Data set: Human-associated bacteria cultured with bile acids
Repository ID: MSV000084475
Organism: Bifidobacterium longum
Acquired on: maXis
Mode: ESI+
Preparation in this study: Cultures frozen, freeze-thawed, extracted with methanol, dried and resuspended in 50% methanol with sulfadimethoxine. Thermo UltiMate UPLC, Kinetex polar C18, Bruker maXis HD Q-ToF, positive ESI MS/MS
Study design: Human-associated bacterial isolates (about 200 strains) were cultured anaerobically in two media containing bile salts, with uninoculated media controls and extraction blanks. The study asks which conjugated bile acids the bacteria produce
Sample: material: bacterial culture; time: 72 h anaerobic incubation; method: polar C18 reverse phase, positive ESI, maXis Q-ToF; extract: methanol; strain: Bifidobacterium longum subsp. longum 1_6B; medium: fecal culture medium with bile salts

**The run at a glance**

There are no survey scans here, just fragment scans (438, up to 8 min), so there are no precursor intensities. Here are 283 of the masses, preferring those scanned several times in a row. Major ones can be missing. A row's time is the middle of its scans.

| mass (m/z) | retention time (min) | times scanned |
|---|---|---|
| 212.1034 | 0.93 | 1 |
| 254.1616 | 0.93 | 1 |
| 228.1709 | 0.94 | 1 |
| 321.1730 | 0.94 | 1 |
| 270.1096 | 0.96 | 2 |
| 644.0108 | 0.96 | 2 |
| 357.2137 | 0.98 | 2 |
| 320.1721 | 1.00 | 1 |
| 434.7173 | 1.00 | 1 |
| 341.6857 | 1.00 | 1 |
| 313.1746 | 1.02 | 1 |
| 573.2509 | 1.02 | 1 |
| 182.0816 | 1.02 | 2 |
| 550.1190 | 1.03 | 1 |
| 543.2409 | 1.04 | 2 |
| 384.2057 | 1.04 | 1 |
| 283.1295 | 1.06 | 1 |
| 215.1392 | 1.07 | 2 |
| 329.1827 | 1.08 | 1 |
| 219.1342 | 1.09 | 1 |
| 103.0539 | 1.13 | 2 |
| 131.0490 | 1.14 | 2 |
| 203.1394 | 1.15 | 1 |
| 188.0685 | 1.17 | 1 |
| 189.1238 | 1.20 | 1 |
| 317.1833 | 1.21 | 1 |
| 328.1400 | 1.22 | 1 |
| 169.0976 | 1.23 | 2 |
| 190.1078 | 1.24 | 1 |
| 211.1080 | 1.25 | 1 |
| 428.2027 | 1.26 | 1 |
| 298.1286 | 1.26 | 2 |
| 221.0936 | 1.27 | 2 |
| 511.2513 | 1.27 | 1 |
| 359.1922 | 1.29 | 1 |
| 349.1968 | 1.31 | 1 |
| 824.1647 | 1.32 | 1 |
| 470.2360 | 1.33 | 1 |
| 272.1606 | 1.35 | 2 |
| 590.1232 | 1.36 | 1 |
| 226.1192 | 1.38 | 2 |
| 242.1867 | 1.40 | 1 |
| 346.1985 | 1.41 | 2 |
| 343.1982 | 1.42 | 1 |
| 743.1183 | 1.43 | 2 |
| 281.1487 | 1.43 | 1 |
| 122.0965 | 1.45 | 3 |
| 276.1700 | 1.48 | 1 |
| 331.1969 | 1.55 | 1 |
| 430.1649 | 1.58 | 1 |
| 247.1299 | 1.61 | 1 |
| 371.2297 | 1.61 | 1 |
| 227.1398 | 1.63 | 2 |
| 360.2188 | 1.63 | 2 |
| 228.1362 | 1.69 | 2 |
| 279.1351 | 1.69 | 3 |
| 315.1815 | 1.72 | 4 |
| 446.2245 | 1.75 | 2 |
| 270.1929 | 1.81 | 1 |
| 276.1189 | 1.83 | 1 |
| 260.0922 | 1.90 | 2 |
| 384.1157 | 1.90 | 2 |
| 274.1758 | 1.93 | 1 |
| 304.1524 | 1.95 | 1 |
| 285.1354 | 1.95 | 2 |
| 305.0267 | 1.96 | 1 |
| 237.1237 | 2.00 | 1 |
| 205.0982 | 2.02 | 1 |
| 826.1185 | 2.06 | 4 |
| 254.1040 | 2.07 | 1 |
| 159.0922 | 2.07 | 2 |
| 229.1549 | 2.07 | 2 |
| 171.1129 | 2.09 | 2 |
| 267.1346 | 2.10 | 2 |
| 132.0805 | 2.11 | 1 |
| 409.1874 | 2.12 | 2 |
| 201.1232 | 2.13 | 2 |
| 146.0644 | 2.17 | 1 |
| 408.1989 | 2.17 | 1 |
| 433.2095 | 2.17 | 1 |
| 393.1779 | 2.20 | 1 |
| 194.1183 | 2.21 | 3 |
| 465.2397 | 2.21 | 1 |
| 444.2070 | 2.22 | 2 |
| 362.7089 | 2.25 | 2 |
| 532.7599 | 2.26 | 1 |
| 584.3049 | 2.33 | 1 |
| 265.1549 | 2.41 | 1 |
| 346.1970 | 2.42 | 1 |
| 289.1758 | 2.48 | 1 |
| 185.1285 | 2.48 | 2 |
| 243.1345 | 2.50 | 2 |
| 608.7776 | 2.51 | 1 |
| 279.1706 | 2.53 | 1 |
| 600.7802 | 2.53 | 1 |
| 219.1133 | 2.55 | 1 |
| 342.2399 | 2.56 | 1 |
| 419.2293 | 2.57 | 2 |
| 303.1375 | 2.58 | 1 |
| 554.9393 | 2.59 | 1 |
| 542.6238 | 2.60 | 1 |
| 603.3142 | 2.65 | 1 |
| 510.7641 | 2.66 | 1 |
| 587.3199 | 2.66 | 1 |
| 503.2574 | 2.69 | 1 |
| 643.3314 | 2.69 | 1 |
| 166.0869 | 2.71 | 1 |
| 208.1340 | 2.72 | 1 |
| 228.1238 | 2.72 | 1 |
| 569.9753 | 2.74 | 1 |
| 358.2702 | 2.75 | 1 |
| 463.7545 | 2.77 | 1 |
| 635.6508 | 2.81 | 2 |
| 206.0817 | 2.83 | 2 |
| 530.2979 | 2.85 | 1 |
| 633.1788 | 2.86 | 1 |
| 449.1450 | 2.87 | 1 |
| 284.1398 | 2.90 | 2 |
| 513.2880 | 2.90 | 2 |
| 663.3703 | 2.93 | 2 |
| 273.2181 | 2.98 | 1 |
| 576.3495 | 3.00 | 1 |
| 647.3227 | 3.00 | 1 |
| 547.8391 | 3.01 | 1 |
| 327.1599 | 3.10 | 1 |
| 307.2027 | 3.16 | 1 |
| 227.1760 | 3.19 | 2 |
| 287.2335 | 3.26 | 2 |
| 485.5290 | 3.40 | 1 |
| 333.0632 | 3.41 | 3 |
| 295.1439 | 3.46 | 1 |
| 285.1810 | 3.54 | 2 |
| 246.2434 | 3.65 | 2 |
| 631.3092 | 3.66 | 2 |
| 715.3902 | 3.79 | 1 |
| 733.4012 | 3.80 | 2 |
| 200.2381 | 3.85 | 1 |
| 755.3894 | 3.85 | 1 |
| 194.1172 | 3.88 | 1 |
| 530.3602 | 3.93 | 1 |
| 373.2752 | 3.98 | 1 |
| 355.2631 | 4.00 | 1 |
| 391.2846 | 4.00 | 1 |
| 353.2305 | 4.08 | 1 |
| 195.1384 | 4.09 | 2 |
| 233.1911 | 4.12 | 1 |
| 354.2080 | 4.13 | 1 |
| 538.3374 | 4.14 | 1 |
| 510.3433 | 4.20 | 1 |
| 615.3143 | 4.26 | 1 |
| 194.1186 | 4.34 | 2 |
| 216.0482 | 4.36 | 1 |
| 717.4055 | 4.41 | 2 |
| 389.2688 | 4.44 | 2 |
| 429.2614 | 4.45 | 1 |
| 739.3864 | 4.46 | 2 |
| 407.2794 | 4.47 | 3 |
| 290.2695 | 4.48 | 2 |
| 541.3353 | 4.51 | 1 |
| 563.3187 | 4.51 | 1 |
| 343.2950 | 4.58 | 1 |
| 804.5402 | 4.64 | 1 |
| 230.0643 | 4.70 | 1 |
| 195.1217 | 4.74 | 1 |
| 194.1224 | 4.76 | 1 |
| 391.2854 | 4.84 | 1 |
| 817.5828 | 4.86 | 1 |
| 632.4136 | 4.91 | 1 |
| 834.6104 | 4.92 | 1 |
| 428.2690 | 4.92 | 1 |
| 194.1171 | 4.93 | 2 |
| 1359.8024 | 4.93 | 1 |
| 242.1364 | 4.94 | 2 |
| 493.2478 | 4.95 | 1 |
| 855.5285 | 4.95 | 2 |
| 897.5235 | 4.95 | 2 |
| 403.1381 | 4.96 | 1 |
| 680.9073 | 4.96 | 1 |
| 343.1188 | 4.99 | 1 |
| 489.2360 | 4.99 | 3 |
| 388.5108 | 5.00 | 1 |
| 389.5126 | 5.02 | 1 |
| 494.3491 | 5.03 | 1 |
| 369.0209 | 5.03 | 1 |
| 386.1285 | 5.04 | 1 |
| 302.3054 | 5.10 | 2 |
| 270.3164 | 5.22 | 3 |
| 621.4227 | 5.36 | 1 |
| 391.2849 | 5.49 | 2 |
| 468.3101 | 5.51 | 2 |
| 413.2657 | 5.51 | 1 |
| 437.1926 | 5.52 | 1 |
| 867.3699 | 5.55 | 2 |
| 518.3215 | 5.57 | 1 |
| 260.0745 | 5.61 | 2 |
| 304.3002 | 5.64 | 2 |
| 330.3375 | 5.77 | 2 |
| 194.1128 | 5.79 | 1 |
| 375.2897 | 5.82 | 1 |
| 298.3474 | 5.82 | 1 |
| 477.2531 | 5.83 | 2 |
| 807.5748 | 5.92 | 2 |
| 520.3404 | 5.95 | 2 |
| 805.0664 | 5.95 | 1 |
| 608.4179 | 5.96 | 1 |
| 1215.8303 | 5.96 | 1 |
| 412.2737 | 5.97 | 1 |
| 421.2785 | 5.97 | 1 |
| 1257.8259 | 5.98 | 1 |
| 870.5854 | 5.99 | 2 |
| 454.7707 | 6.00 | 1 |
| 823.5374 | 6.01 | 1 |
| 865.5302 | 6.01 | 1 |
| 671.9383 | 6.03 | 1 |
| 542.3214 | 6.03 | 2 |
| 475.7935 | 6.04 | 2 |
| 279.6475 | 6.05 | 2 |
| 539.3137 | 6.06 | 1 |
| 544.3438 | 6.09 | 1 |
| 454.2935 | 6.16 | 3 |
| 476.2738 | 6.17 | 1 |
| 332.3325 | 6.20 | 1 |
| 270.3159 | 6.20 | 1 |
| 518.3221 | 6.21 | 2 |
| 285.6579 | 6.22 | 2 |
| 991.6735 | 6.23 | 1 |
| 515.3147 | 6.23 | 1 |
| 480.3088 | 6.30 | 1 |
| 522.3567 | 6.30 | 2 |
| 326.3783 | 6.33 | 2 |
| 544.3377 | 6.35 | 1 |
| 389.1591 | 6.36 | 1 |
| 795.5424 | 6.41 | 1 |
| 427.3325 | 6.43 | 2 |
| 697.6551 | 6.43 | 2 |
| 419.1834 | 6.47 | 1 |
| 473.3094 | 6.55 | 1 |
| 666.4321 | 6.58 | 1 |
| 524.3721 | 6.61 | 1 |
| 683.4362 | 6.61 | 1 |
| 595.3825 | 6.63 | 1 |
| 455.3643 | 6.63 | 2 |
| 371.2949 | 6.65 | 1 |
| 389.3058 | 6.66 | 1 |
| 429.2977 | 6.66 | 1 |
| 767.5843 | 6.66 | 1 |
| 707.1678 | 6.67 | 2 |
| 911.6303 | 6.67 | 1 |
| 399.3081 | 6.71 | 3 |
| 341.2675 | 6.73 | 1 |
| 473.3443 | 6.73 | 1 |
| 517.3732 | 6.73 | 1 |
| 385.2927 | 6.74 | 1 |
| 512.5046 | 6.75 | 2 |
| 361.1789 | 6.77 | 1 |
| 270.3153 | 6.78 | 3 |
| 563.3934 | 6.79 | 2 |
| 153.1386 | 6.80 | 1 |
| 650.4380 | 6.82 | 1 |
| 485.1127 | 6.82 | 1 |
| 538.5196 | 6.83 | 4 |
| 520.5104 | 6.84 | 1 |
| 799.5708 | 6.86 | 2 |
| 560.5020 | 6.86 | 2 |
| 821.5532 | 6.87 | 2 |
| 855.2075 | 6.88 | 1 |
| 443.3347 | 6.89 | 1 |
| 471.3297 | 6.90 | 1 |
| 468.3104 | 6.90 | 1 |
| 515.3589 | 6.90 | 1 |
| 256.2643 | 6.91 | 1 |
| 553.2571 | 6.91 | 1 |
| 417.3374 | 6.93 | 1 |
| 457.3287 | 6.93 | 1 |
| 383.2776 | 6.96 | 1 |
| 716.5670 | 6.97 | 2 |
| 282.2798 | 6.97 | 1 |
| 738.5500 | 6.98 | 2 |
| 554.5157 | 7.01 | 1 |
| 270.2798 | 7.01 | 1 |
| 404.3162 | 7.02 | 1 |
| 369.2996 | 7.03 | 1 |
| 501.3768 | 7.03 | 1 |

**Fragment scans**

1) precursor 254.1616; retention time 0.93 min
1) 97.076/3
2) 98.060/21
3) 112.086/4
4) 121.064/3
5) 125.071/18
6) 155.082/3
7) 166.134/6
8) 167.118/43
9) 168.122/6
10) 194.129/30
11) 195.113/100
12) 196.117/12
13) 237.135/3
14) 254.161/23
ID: Tentatively Verpacamide A, NC(N)=NCCCC1NC(=O)C2CCCN2C1=O or a related isomer (C11H19N5O2, [M+H]+). Confidence 0.66. Class: Carboxylic acids and derivatives.
Assigned peaks:
m/z 98.060 C5H8NO+
m/z 125.071 C6H9N2O+
m/z 166.134 C9H16N3+ (loss of C2H4N2O2)
m/z 167.118 C9H15N2O+ (loss of C2H5N3O)
m/z 194.129 C10H16N3O+ (loss of CH4N2O)
m/z 195.113 C10H15N2O2+ (loss of CH5N3)
m/z 254.161 precursor

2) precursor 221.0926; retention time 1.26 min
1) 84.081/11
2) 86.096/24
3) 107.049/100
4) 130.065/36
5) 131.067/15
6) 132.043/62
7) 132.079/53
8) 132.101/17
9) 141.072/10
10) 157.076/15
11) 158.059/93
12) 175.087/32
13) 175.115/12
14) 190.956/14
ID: [M+H]+ of C11H12N2O3; best candidate, uncertain: Oxindolylalanine, NC(CC1C(=O)Nc2ccccc21)C(=O)O. Confidence 0.51.
Chance of each structure for C11H12N2O3 [M+H]+:
0.51 Oxindolylalanine, NC(CC1C(=O)Nc2ccccc21)C(=O)O
0.49 other
Assigned peaks:
m/z 84.081 C5H10N+
m/z 107.049 C7H7O+
m/z 130.065 C9H8N+ (loss of C2H5NO3)
m/z 132.043 C8H6NO+ (loss of C3H7NO2)
m/z 157.076 C10H9N2+ (loss of CH2O2 + H2O)
m/z 158.059 C10H8NO+ (loss of CH5NO2)
m/z 175.087 C10H11N2O+ (loss of CH2O2)

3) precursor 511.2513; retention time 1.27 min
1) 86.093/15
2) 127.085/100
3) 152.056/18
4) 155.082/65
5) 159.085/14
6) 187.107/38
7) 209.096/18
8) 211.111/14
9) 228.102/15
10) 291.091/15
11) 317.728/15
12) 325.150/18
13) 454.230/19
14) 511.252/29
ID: Tentatively CC(NC(=O)C1CCCN1C(=O)CNC(=O)C1CC(O)CN1C(=O)C1CCCN1C(=O)CN)C(=O)O or a related isomer (C22H34N6O8, [M+H]+). Confidence 0.51. Class: Polypeptides. This scan alone may not settle the call.
Chance of each structure for C22H34N6O8 [M+H]+:
0.31 CC(NC(=O)C1CCCN1C(=O)CNC(=O)C1CC(O)CN1C(=O)C1CCCN1C(=O)CN)C(=O)O
0.69 other
Assigned peaks:
m/z 155.082 C7H11N2O2+
m/z 187.107 C8H15N2O3+
m/z 209.096 C15H13O+
m/z 228.102 C14H14NO2+
m/z 325.150 C14H21N4O5+
m/z 454.230 C20H32N5O7+ (loss of C2H3NO)
m/z 511.252 precursor

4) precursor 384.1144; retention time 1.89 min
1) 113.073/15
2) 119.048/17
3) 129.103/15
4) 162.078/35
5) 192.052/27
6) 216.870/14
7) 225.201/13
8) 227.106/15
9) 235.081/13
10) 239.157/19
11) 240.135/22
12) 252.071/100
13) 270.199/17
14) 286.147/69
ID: [M+H]+ of C14H17N5O8; best candidate, uncertain: S-N6-succinyladenosine, O=C(O)CC(Nc1ncnc2c1ncn2C1OC(CO)C(O)C1O)C(=O)O. Confidence 0.63.
Chance of each structure for C14H17N5O8 [M+H]+:
0.63 S-N6-succinyladenosine, O=C(O)CC(Nc1ncnc2c1ncn2C1OC(CO)C(O)C1O)C(=O)O
0.37 other
Assigned peaks:
m/z 119.048 C6H5N3+•
m/z 162.078 C7H8N5+
m/z 192.052 C7H6N5O2+
m/z 227.106 C13H13N3O+•
m/z 240.135 C11H18N3O3+
m/z 252.071 C8H14NO8+

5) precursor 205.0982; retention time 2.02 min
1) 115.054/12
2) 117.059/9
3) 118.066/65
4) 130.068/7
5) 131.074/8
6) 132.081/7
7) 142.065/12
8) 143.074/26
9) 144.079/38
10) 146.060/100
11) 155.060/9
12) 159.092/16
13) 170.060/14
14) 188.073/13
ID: [M+H]+ of C11H12N2O2, probably Tryptophan, NC(Cc1c[nH]c2ccccc12)C(=O)O. Confidence 0.70. Class: Indoles and derivatives.
Chance of each structure for C11H12N2O2 [M+H]+:
0.70 Tryptophan, NC(Cc1c[nH]c2ccccc12)C(=O)O
0.30 other
Assigned peaks:
m/z 115.054 C9H7+ (loss of C2H6N2O2)
m/z 118.066 C8H8N+ (loss of C3H5NO2)
m/z 132.081 C9H10N+ (loss of C2H3NO2)
m/z 142.065 C10H8N+ (loss of CH5NO2)
m/z 146.060 C9H8NO+ (loss of C2H5NO)
m/z 155.060 C10H7N2+
m/z 159.092 C10H11N2+ tryptophan immonium
m/z 170.060 C11H8NO+ (loss of H2O + NH3)

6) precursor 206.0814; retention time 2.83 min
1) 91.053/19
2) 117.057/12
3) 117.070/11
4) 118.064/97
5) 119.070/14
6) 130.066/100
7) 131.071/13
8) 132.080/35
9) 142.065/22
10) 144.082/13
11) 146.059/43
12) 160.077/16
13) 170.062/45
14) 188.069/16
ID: C11H11NO3, seen as [M+H]+. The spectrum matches Indolelactic acid, O=C(O)C(O)Cc1c[nH]c2ccccc12 (MSI level 2). (Indoles and derivatives).
Assigned peaks:
m/z 91.053 C7H7+
m/z 117.057 C8H7N+•
m/z 117.070 C9H9+ (loss of C2H3NO3)
m/z 118.064 C8H8N+ (loss of C3H4O3)
m/z 130.066 C9H8N+ indolylmethyl (quinolinium)
m/z 132.080 C9H10N+ (loss of C2H2O3)
m/z 142.065 C10H8N+ (loss of CH2O2 + H2O)
m/z 146.059 C9H8NO+ (loss of C2H4O2)

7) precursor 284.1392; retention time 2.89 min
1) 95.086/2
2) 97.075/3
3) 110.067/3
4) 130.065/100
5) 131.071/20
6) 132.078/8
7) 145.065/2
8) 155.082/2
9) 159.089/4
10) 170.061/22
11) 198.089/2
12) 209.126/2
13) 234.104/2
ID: cyclo(L-Trp-L-Pro), O=C1NC(Cc2c[nH]c3ccccc23)C(=O)N2CCCC12 or a close isomer (C16H17N3O2, [M+H]+). Confidence 0.91. Class: Carboxylic acids and derivatives. This scan alone may not settle the call.
Assigned peaks:
m/z 130.065 C9H8N+
m/z 132.078 C4H10N3O2+

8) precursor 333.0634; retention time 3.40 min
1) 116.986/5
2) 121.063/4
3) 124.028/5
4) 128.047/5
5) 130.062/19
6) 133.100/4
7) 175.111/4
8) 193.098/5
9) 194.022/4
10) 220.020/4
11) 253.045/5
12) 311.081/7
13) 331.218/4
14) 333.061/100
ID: Tentatively Sulfadimethoxine, COc1cc(NS(=O)(=O)c2ccc(N)cc2)nc(OC)n1 or a related isomer (C12H14N4O4S, [M+Na]+). This ion alone may not settle the call. Confidence 0.62.
Assigned peaks:
m/z 121.063 C6H7N3+•
m/z 128.047 C7H7NNa+
m/z 133.100 C10H13+
m/z 175.111 C10H13N3+•
m/z 193.098 C10H13N2O2+
m/z 194.022 C4H8N3O4S+
m/z 333.061 precursor

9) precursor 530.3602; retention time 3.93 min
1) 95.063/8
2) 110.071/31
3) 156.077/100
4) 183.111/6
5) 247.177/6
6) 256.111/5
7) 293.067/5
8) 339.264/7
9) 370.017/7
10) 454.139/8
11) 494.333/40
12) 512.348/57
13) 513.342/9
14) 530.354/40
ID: Tentatively His-CDCA, CC(CCC(=O)NC(Cc1cnc[nH]1)C(=O)O)C1CCC2C3C(O)CC4CC(O)CCC4(C)C3CCC12C or a related isomer (C30H47N3O5, [M+H]+). Confidence 0.63. Class: Steroids and steroid derivatives.
Chance of each structure for C30H47N3O5 [M+H]+:
0.15 His-CDCA, CC(CCC(=O)NC(Cc1cnc[nH]1)C(=O)O)C1CCC2C3C(O)CC4CC(O)CCC4(C)C3CCC12C
0.04 His-DCA, CC(CCC(=O)NC(Cc1cnc[nH]1)C(=O)O)C1CCC2C3CCC4CC(O)CCC4(C)C3CC(O)C12C
0.81 other
Assigned peaks:
m/z 110.071 C5H8N3+
m/z 156.077 C6H10N3O2+
m/z 256.111 C19H14N+
m/z 339.264 C19H35N2O3+
m/z 512.348 C30H46N3O4+ (loss of H2O)
m/z 530.354 precursor

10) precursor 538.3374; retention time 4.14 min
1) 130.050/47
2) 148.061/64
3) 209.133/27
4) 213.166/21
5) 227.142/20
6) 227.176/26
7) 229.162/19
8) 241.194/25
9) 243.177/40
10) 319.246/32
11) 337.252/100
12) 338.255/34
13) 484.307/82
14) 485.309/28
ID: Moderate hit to Glu-CA, CC(CCC(=O)NC(CCC(=O)O)C(=O)O)C1CCC2C3C(O)CC4CC(O)CCC4(C)C3CC(O)C12C; C29H47NO8 as [M+H]+. The formula is firmer than the structure.
Assigned peaks:
m/z 130.050 C5H8NO3+
m/z 148.061 C5H10NO4+
m/z 209.133 C16H17+
m/z 227.142 C16H19O+
m/z 241.194 C18H25+
m/z 319.246 C17H35O5+
m/z 484.307 C29H42NO5+ (loss of 3 H2O)

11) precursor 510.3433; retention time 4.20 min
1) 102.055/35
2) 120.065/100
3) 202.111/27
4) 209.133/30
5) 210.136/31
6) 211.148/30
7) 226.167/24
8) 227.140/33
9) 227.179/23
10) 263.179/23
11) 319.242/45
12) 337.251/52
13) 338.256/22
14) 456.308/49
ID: Tentatively Thr-CA, CC(O)C(NC(=O)CCC(C)C1CCC2C3C(O)CC4CC(O)CCC4(C)C3CC(O)C12C)C(=O)O or a related isomer (C28H47NO7, [M+H]+). Much of the strong signal is not assigned to this ion.

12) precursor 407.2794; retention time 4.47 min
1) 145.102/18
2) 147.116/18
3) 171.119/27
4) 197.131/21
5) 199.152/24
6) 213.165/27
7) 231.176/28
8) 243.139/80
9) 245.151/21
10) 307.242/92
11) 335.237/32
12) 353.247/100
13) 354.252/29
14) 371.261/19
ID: Level 3: C24H38O5 | [M+H]+ | 3-alpha-7-beta-12-keto or isomer | CC(CCC(=O)O)C1CCC2C3C(O)CC4CC(O)CCC4(C)C3CC(=O)C12C. Compound class: Lipids and lipid-like molecules / Steroids and steroid derivatives.
Assigned peaks:
m/z 145.102 C11H13+
m/z 197.131 C15H17+
m/z 213.165 C16H21+
m/z 307.242 C23H31+
m/z 335.237 C24H31O+
m/z 353.247 C24H33O2+ (loss of 3 H2O)

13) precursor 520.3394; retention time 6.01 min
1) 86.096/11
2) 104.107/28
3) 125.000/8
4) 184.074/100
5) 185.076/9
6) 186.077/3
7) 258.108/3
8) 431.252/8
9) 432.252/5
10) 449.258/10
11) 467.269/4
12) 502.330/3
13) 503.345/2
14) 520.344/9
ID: LPC 18:2, C26H50NO7P, [M+H]+; lysophosphatidylcholine by its class-specific fragments.
Assigned peaks:
m/z 86.096 C5H12N+
m/z 104.107 C5H14NO+
m/z 125.000 C2H6O4P+
m/z 184.074 C5H15NO4P+
m/z 432.252 C21H39NO6P+ (loss of C5H12O)
m/z 520.344 precursor

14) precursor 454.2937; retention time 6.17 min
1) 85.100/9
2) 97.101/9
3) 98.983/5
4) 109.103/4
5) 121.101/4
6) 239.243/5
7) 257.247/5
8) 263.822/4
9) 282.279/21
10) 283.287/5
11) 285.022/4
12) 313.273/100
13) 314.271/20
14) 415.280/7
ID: [M+H]+ of LPE 16:0, C21H44NO7P (rule-based lipid annotation).
Assigned peaks:
m/z 85.100 C6H13+
m/z 97.101 C7H13+
m/z 98.983 H4O4P+
m/z 257.247 C16H33O2+
m/z 282.279 C18H36NO+
m/z 313.273 C19H37O3+
m/z 415.280 C19H44O7P+ (loss of C2HN)

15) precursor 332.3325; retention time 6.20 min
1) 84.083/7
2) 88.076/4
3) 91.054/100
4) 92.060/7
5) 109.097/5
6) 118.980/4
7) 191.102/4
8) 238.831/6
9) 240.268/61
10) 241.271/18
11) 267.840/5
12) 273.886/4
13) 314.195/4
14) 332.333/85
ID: Tentatively Benzyl-dimethyl-tetradecylammonium, CCCCCCCCCCCCCC[N+](C)(C)Cc1ccccc1 or a related isomer (C23H42N, [M]+). Confidence 0.59. Class: Benzene and substituted derivatives. This scan alone may not settle the call.
Assigned peaks:
m/z 91.054 C7H7+
m/z 240.268 C16H34N+ (loss of C7H8)
m/z 332.333 precursor

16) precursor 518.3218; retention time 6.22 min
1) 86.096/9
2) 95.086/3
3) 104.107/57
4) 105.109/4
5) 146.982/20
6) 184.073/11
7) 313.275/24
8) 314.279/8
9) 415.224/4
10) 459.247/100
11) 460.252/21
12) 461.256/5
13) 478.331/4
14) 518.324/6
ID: LPC 16:0, C24H50NO7P, [M+Na]+ (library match). The spectrum gives chain length, not branching or attachment site. Belongs to lysophosphatidylcholine.
Assigned peaks:
m/z 86.096 C5H12N+
m/z 95.086 C7H11+
m/z 104.107 C5H14NO+
m/z 146.982 C2H5NaO4P+
m/z 313.275 C19H37O3+
m/z 459.247 C21H41NaO7P+ (loss of C3H9N)
m/z 518.324 precursor

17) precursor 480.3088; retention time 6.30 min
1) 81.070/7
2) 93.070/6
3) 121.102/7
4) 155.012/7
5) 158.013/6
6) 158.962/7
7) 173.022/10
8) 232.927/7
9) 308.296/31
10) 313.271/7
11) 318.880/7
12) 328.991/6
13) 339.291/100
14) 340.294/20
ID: Lipid: LPE 18:1 (C23H46NO7P, [M+H]+).
Assigned peaks:
m/z 81.070 C6H9+
m/z 93.070 C7H9+
m/z 121.102 C9H13+
m/z 173.022 C3H10O6P+
m/z 308.296 C20H38NO+
m/z 339.291 C21H39O3+

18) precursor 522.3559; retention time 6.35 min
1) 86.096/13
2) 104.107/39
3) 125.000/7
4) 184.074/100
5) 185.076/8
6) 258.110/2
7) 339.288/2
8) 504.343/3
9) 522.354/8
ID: lysophosphatidylcholine; LPC 18:1; C26H52NO7P; [M+H]+.
Assigned peaks:
m/z 86.096 C5H12N+
m/z 104.107 C5H14NO+
m/z 125.000 C2H6O4P+
m/z 184.074 C5H15NO4P+
m/z 522.354 precursor

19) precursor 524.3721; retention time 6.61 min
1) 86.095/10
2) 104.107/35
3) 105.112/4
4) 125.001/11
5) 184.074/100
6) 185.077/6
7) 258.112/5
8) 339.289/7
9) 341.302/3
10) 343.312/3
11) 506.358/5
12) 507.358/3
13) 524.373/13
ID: [M+H]+ of LPC 18:0, C26H54NO7P (rule-based lipid annotation).
Assigned peaks:
m/z 86.095 C5H12N+
m/z 104.107 C5H14NO+
m/z 125.001 C2H6O4P+
m/z 184.074 C5H15NO4P+
m/z 339.289 C21H39O3+
m/z 506.358 C26H53NO6P+ (loss of H2O)
m/z 524.373 precursor

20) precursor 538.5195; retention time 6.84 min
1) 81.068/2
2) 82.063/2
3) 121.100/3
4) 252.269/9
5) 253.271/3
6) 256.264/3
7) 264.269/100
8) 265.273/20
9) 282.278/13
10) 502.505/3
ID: ceramide; Cer 18:1;O2/16:0; C34H67NO3; [M+H]+.
Assigned peaks:
m/z 252.269 C17H34N+
m/z 264.269 C18H34N+
m/z 282.278 C18H36NO+

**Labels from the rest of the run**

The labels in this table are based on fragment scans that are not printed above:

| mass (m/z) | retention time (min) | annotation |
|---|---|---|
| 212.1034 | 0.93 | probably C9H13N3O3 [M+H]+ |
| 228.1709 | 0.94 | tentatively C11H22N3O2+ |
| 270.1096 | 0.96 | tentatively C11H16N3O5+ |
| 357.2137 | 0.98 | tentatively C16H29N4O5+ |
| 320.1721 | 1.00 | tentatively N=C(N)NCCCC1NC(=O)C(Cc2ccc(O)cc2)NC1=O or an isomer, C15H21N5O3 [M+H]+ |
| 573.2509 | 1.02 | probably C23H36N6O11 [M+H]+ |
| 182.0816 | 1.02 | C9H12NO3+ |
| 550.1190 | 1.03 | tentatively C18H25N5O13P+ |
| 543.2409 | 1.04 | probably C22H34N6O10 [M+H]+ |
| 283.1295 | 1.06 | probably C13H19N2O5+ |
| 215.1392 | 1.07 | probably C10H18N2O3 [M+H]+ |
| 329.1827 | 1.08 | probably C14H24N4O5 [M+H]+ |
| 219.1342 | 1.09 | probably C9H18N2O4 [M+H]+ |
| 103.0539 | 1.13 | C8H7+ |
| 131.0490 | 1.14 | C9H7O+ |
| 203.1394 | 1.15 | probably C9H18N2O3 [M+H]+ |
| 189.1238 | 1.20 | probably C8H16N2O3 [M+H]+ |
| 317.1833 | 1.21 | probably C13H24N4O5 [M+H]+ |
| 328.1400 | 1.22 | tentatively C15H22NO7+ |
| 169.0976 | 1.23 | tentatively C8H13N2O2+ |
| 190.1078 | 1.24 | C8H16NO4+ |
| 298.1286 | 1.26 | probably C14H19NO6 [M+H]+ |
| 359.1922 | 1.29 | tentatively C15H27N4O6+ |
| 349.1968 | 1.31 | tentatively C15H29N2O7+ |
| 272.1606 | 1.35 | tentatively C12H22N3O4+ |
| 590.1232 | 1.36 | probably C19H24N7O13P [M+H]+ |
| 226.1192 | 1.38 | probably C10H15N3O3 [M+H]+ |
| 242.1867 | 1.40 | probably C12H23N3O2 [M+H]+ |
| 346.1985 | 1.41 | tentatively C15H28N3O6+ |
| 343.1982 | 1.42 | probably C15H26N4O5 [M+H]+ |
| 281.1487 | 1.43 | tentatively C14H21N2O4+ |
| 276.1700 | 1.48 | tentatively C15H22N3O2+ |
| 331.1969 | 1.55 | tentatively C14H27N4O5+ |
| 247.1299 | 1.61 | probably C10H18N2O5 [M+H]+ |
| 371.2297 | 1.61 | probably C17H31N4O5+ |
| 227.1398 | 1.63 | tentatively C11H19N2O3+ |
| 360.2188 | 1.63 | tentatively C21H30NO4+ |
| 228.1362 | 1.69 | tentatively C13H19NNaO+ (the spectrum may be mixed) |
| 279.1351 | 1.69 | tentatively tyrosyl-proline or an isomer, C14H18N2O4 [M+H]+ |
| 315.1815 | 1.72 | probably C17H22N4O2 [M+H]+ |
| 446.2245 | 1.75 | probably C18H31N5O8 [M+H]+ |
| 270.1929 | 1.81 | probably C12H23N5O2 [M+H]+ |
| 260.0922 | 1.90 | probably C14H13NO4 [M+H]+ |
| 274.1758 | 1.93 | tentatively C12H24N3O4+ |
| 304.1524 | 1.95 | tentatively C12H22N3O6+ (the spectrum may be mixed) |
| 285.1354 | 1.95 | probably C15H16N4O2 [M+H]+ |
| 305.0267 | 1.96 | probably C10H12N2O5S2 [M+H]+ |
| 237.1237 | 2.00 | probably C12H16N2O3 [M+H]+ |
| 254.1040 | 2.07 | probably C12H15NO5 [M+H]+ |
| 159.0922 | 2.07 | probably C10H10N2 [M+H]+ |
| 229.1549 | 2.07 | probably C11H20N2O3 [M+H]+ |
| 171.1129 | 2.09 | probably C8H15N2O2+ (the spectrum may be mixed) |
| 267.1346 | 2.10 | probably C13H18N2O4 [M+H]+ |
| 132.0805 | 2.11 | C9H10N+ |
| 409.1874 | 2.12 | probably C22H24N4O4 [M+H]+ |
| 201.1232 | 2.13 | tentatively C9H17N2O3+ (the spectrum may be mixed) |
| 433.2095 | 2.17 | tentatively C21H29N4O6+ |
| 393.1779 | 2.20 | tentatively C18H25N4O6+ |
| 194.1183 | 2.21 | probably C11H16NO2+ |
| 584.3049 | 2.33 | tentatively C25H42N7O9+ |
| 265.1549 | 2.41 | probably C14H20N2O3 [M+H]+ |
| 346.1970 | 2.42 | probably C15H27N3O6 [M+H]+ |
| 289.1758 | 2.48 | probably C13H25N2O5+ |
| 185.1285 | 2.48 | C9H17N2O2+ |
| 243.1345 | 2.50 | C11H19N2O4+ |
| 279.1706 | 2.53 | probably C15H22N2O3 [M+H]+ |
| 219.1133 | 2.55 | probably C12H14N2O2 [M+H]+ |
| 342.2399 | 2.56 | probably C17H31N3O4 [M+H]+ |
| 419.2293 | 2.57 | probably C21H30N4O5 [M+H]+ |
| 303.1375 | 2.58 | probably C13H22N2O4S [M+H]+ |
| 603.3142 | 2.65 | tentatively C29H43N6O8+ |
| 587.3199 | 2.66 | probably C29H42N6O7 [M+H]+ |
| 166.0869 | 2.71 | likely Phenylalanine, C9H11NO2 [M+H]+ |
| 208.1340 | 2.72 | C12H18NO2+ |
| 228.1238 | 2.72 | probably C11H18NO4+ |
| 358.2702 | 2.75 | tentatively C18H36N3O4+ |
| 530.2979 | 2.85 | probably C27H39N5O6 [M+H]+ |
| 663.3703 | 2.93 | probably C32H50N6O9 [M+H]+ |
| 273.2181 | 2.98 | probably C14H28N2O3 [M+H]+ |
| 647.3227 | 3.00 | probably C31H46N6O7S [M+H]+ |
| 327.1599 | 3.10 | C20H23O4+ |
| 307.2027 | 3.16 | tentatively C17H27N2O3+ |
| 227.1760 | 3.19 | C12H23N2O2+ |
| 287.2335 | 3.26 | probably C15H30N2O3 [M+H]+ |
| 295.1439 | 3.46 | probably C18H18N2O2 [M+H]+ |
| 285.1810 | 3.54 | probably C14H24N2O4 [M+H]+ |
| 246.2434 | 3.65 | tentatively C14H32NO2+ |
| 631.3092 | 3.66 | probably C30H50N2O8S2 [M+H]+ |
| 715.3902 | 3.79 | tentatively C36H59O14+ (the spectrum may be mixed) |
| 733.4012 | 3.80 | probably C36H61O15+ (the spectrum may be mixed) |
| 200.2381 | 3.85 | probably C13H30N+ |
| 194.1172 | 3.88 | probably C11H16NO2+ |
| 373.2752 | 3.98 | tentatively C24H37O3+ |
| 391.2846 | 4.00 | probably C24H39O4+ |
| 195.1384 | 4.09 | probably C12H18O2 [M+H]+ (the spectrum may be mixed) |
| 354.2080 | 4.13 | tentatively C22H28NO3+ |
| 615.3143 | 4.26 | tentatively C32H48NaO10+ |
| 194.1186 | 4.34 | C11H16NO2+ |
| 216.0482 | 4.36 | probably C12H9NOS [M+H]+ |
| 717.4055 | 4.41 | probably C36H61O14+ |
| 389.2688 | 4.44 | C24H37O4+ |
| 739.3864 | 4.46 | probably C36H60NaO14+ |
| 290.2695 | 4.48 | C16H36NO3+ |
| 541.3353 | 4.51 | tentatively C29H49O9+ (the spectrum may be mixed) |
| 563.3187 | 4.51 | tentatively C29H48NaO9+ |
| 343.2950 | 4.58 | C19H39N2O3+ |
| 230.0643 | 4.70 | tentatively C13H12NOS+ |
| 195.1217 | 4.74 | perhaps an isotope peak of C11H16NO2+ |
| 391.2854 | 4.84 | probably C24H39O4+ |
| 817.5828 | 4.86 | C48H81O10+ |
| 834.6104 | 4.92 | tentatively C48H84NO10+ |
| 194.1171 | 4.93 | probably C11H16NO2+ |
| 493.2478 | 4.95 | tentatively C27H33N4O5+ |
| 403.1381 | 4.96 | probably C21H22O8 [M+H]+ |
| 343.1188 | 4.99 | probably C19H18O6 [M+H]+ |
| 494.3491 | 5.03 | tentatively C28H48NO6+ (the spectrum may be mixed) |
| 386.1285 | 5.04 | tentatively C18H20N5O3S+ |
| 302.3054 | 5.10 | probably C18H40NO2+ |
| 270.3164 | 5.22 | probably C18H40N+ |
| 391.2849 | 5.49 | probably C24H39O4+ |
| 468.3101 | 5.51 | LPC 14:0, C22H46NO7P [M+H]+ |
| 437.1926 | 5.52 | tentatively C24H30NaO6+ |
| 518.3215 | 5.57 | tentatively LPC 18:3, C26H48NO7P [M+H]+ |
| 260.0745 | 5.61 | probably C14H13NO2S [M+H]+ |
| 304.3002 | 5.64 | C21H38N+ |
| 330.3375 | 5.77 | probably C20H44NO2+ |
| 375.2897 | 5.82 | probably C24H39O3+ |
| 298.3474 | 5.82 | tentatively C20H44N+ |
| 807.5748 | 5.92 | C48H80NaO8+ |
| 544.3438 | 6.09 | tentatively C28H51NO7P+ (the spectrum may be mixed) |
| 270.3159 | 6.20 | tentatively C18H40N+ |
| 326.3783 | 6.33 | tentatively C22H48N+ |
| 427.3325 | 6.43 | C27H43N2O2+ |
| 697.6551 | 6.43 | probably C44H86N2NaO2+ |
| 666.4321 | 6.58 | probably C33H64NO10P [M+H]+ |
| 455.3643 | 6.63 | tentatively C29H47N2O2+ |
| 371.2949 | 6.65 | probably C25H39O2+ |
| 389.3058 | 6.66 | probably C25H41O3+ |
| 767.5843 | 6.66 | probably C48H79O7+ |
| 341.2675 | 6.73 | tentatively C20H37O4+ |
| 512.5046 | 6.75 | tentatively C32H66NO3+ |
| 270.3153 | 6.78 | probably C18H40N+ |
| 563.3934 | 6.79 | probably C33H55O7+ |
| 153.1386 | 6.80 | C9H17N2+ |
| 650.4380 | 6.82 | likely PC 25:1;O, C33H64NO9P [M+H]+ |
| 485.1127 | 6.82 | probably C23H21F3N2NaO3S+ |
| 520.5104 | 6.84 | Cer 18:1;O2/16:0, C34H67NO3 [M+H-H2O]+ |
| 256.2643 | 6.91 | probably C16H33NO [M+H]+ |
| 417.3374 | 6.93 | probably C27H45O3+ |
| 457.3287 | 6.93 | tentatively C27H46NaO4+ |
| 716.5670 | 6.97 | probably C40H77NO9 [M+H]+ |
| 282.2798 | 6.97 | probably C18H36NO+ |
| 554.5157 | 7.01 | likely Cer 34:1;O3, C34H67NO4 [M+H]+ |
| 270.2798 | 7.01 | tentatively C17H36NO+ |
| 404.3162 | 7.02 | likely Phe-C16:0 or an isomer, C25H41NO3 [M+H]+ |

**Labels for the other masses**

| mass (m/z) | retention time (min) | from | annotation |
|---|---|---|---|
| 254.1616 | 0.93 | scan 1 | tentatively Verpacamide A or an isomer, C11H19N5O2 [M+H]+ |
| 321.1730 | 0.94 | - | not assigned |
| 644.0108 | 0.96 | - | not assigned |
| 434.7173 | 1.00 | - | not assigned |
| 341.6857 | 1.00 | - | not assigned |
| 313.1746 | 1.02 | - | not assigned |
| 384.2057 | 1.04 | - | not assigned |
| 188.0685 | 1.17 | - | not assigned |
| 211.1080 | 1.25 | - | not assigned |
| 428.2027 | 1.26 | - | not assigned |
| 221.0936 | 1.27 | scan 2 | tentatively Oxindolylalanine, C11H12N2O3 [M+H]+ |
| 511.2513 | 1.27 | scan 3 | tentatively CC(NC(=O)C1CCCN1C(=O)CNC(=O)C1CC(O)CN1C(=O)C1CCCN1C(=O)CN)C(=O)O or an isomer, C22H34N6O8 [M+H]+ |
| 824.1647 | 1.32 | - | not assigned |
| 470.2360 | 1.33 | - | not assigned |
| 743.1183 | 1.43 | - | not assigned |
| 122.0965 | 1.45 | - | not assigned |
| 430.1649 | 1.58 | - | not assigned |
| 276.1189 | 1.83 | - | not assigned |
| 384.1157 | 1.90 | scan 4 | tentatively S-N6-succinyladenosine, C14H17N5O8 [M+H]+ |
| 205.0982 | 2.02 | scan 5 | likely Tryptophan, C11H12N2O2 [M+H]+ |
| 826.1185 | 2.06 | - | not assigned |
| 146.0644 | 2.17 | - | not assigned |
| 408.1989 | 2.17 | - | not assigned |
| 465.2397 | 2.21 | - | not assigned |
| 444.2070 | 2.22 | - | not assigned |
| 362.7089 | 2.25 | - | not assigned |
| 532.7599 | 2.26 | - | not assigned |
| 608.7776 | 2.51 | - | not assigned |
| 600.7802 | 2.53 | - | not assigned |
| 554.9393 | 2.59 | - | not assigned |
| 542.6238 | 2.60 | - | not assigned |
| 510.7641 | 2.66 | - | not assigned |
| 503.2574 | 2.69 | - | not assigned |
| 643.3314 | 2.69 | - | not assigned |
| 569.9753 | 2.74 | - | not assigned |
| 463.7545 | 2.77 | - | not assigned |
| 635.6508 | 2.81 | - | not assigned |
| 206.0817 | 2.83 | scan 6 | putatively Indolelactic acid, C11H11NO3 [M+H]+ |
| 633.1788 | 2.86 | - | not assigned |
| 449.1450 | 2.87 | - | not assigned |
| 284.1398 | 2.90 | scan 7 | likely cyclo(L-Trp-L-Pro) or an isomer, C16H17N3O2 [M+H]+ |
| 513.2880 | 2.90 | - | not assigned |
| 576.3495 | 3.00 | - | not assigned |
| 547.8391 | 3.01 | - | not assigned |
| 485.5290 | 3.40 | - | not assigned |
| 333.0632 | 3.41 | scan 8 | tentatively Sulfadimethoxine or an isomer, C12H14N4O4S [M+Na]+, often an added standard |
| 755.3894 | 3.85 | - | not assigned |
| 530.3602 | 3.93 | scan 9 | tentatively His-CDCA or an isomer, C30H47N3O5 [M+H]+ |
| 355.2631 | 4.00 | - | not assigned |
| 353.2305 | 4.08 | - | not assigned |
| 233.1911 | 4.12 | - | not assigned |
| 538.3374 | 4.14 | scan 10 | tentatively Glu-CA or an isomer, C29H47NO8 [M+H]+ |
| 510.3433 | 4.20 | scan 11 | tentatively Thr-CA or an isomer, C28H47NO7 [M+H]+ (the spectrum may be mixed) |
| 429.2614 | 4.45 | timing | probably [M+Na]+ of the molecule that gives 407.2794 (tentatively 3-alpha-7-beta-12-keto or an isomer) |
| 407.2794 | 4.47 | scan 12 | tentatively 3-alpha-7-beta-12-keto or an isomer, C24H38O5 [M+H]+ |
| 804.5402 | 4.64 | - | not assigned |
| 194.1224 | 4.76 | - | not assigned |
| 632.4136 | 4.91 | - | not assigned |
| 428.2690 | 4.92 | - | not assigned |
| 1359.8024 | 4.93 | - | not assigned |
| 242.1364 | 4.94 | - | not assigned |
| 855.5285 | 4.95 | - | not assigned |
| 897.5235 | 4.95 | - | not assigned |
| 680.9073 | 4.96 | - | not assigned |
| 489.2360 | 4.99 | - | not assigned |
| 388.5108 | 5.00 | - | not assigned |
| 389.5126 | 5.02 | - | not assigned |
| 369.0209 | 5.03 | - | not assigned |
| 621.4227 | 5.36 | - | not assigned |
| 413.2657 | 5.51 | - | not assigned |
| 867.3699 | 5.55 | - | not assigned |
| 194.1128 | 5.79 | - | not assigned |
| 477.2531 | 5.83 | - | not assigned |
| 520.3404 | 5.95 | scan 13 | LPC 18:2, C26H50NO7P [M+H]+ |
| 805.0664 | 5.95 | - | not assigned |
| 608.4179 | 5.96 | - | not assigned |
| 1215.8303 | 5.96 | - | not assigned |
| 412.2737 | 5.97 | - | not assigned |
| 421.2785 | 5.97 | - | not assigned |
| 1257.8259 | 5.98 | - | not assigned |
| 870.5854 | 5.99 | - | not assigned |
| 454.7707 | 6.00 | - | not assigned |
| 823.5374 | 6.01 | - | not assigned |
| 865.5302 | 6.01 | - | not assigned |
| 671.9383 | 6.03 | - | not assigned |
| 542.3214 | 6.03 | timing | probably [M+Na]+ of the molecule that gives 520.3404 (LPC 18:2) |
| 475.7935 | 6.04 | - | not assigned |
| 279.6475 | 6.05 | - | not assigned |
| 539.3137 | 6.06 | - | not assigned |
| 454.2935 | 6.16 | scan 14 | LPE 16:0, C21H44NO7P [M+H]+ |
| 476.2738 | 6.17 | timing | probably [M+Na]+ of the molecule that gives 454.2935 (LPE 16:0) |
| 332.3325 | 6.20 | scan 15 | tentatively Benzyl-dimethyl-tetradecylammonium or an isomer, C23H42N [M]+, usually a lab contaminant |
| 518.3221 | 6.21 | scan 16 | putatively LPC 16:0, C24H50NO7P [M+Na]+ |
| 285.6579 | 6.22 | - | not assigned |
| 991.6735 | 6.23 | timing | probably [2M+H]+ of the molecule that gives 518.3221 (putatively LPC 16:0) |
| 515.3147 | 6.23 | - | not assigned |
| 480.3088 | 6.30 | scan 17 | LPE 18:1, C23H46NO7P [M+H]+ |
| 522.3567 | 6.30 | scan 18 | LPC 18:1, C26H52NO7P [M+H]+ |
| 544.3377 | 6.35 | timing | probably [M+Na]+ of the molecule that gives 522.3567 (LPC 18:1) |
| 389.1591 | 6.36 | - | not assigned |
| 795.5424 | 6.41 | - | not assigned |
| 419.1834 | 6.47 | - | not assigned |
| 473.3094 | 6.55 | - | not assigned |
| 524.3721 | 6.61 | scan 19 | LPC 18:0, C26H54NO7P [M+H]+ |
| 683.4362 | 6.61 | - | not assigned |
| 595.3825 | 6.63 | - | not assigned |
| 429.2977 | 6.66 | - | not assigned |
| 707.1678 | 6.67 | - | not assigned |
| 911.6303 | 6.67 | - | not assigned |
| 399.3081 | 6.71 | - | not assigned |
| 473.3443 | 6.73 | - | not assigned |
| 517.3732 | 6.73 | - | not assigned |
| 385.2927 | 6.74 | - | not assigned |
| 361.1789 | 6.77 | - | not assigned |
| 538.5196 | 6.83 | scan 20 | Cer 18:1;O2/16:0, C34H67NO3 [M+H]+ |
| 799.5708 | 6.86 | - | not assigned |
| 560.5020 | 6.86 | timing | probably [M+Na]+ of the molecule that gives 538.5196 (Cer 18:1;O2/16:0) |
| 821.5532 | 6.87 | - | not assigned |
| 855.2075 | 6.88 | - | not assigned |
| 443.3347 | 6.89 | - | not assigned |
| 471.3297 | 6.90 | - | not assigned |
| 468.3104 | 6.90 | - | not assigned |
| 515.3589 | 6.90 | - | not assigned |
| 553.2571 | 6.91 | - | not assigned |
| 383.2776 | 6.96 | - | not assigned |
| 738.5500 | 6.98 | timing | probably [M+Na]+ of the molecule that gives 716.5670 (C40H77NO9) |
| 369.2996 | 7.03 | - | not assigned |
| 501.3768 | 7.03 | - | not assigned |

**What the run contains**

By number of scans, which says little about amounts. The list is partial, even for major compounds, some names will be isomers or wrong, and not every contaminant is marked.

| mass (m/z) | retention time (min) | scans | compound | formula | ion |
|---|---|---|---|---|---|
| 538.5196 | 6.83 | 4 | Cer 18:1;O2/16:0 | C34H67NO3 | [M+H]+ |
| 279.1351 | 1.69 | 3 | tentatively tyrosyl-proline or an isomer | C14H18N2O4 | [M+H]+ |
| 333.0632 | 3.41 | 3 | tentatively Sulfadimethoxine or an isomer, often an added standard | C12H14N4O4S | [M+Na]+ |
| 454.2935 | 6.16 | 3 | LPE 16:0 | C21H44NO7P | [M+H]+ |
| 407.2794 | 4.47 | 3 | tentatively 3-alpha-7-beta-12-keto or an isomer | C24H38O5 | [M+H]+ |
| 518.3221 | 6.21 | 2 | putatively LPC 16:0 | C24H50NO7P | [M+Na]+ |
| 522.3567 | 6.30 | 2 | LPC 18:1 | C26H52NO7P | [M+H]+ |
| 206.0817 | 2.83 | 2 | putatively Indolelactic acid | C11H11NO3 | [M+H]+ |
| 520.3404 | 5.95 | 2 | LPC 18:2 | C26H50NO7P | [M+H]+ |
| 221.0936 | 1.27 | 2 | tentatively Oxindolylalanine | C11H12N2O3 | [M+H]+ |
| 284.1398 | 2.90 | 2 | likely cyclo(L-Trp-L-Pro) or an isomer | C16H17N3O2 | [M+H]+ |
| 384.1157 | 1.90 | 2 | tentatively S-N6-succinyladenosine | C14H17N5O8 | [M+H]+ |
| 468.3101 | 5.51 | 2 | LPC 14:0 | C22H46NO7P | [M+H]+ |
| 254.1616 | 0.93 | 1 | tentatively Verpacamide A or an isomer | C11H19N5O2 | [M+H]+ |
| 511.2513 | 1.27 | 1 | tentatively CC(NC(=O)C1CCCN1C(=O)CNC(=O)C1CC(O)CN1C(=O)C1CCCN1C(=O)CN)C(=O)O or an isomer | C22H34N6O8 | [M+H]+ |
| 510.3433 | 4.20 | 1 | tentatively Thr-CA or an isomer (the spectrum may be mixed) | C28H47NO7 | [M+H]+ |
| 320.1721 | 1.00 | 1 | tentatively N=C(N)NCCCC1NC(=O)C(Cc2ccc(O)cc2)NC1=O or an isomer | C15H21N5O3 | [M+H]+ |
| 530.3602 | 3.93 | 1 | tentatively His-CDCA or an isomer | C30H47N3O5 | [M+H]+ |
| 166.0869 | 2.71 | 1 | likely Phenylalanine | C9H11NO2 | [M+H]+ |
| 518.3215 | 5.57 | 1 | tentatively LPC 18:3 | C26H48NO7P | [M+H]+ |
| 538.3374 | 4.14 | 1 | tentatively Glu-CA or an isomer | C29H47NO8 | [M+H]+ |
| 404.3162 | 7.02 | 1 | likely Phe-C16:0 or an isomer | C25H41NO3 | [M+H]+ |
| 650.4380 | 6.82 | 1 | likely PC 25:1;O | C33H64NO9P | [M+H]+ |
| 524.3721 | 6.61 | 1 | LPC 18:0 | C26H54NO7P | [M+H]+ |
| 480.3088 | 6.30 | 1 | LPE 18:1 | C23H46NO7P | [M+H]+ |
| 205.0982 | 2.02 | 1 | likely Tryptophan | C11H12N2O2 | [M+H]+ |
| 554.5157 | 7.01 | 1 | likely Cer 34:1;O3 | C34H67NO4 | [M+H]+ |
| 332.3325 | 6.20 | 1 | tentatively Benzyl-dimethyl-tetradecylammonium or an isomer, usually a lab contaminant | C23H42N | [M]+ |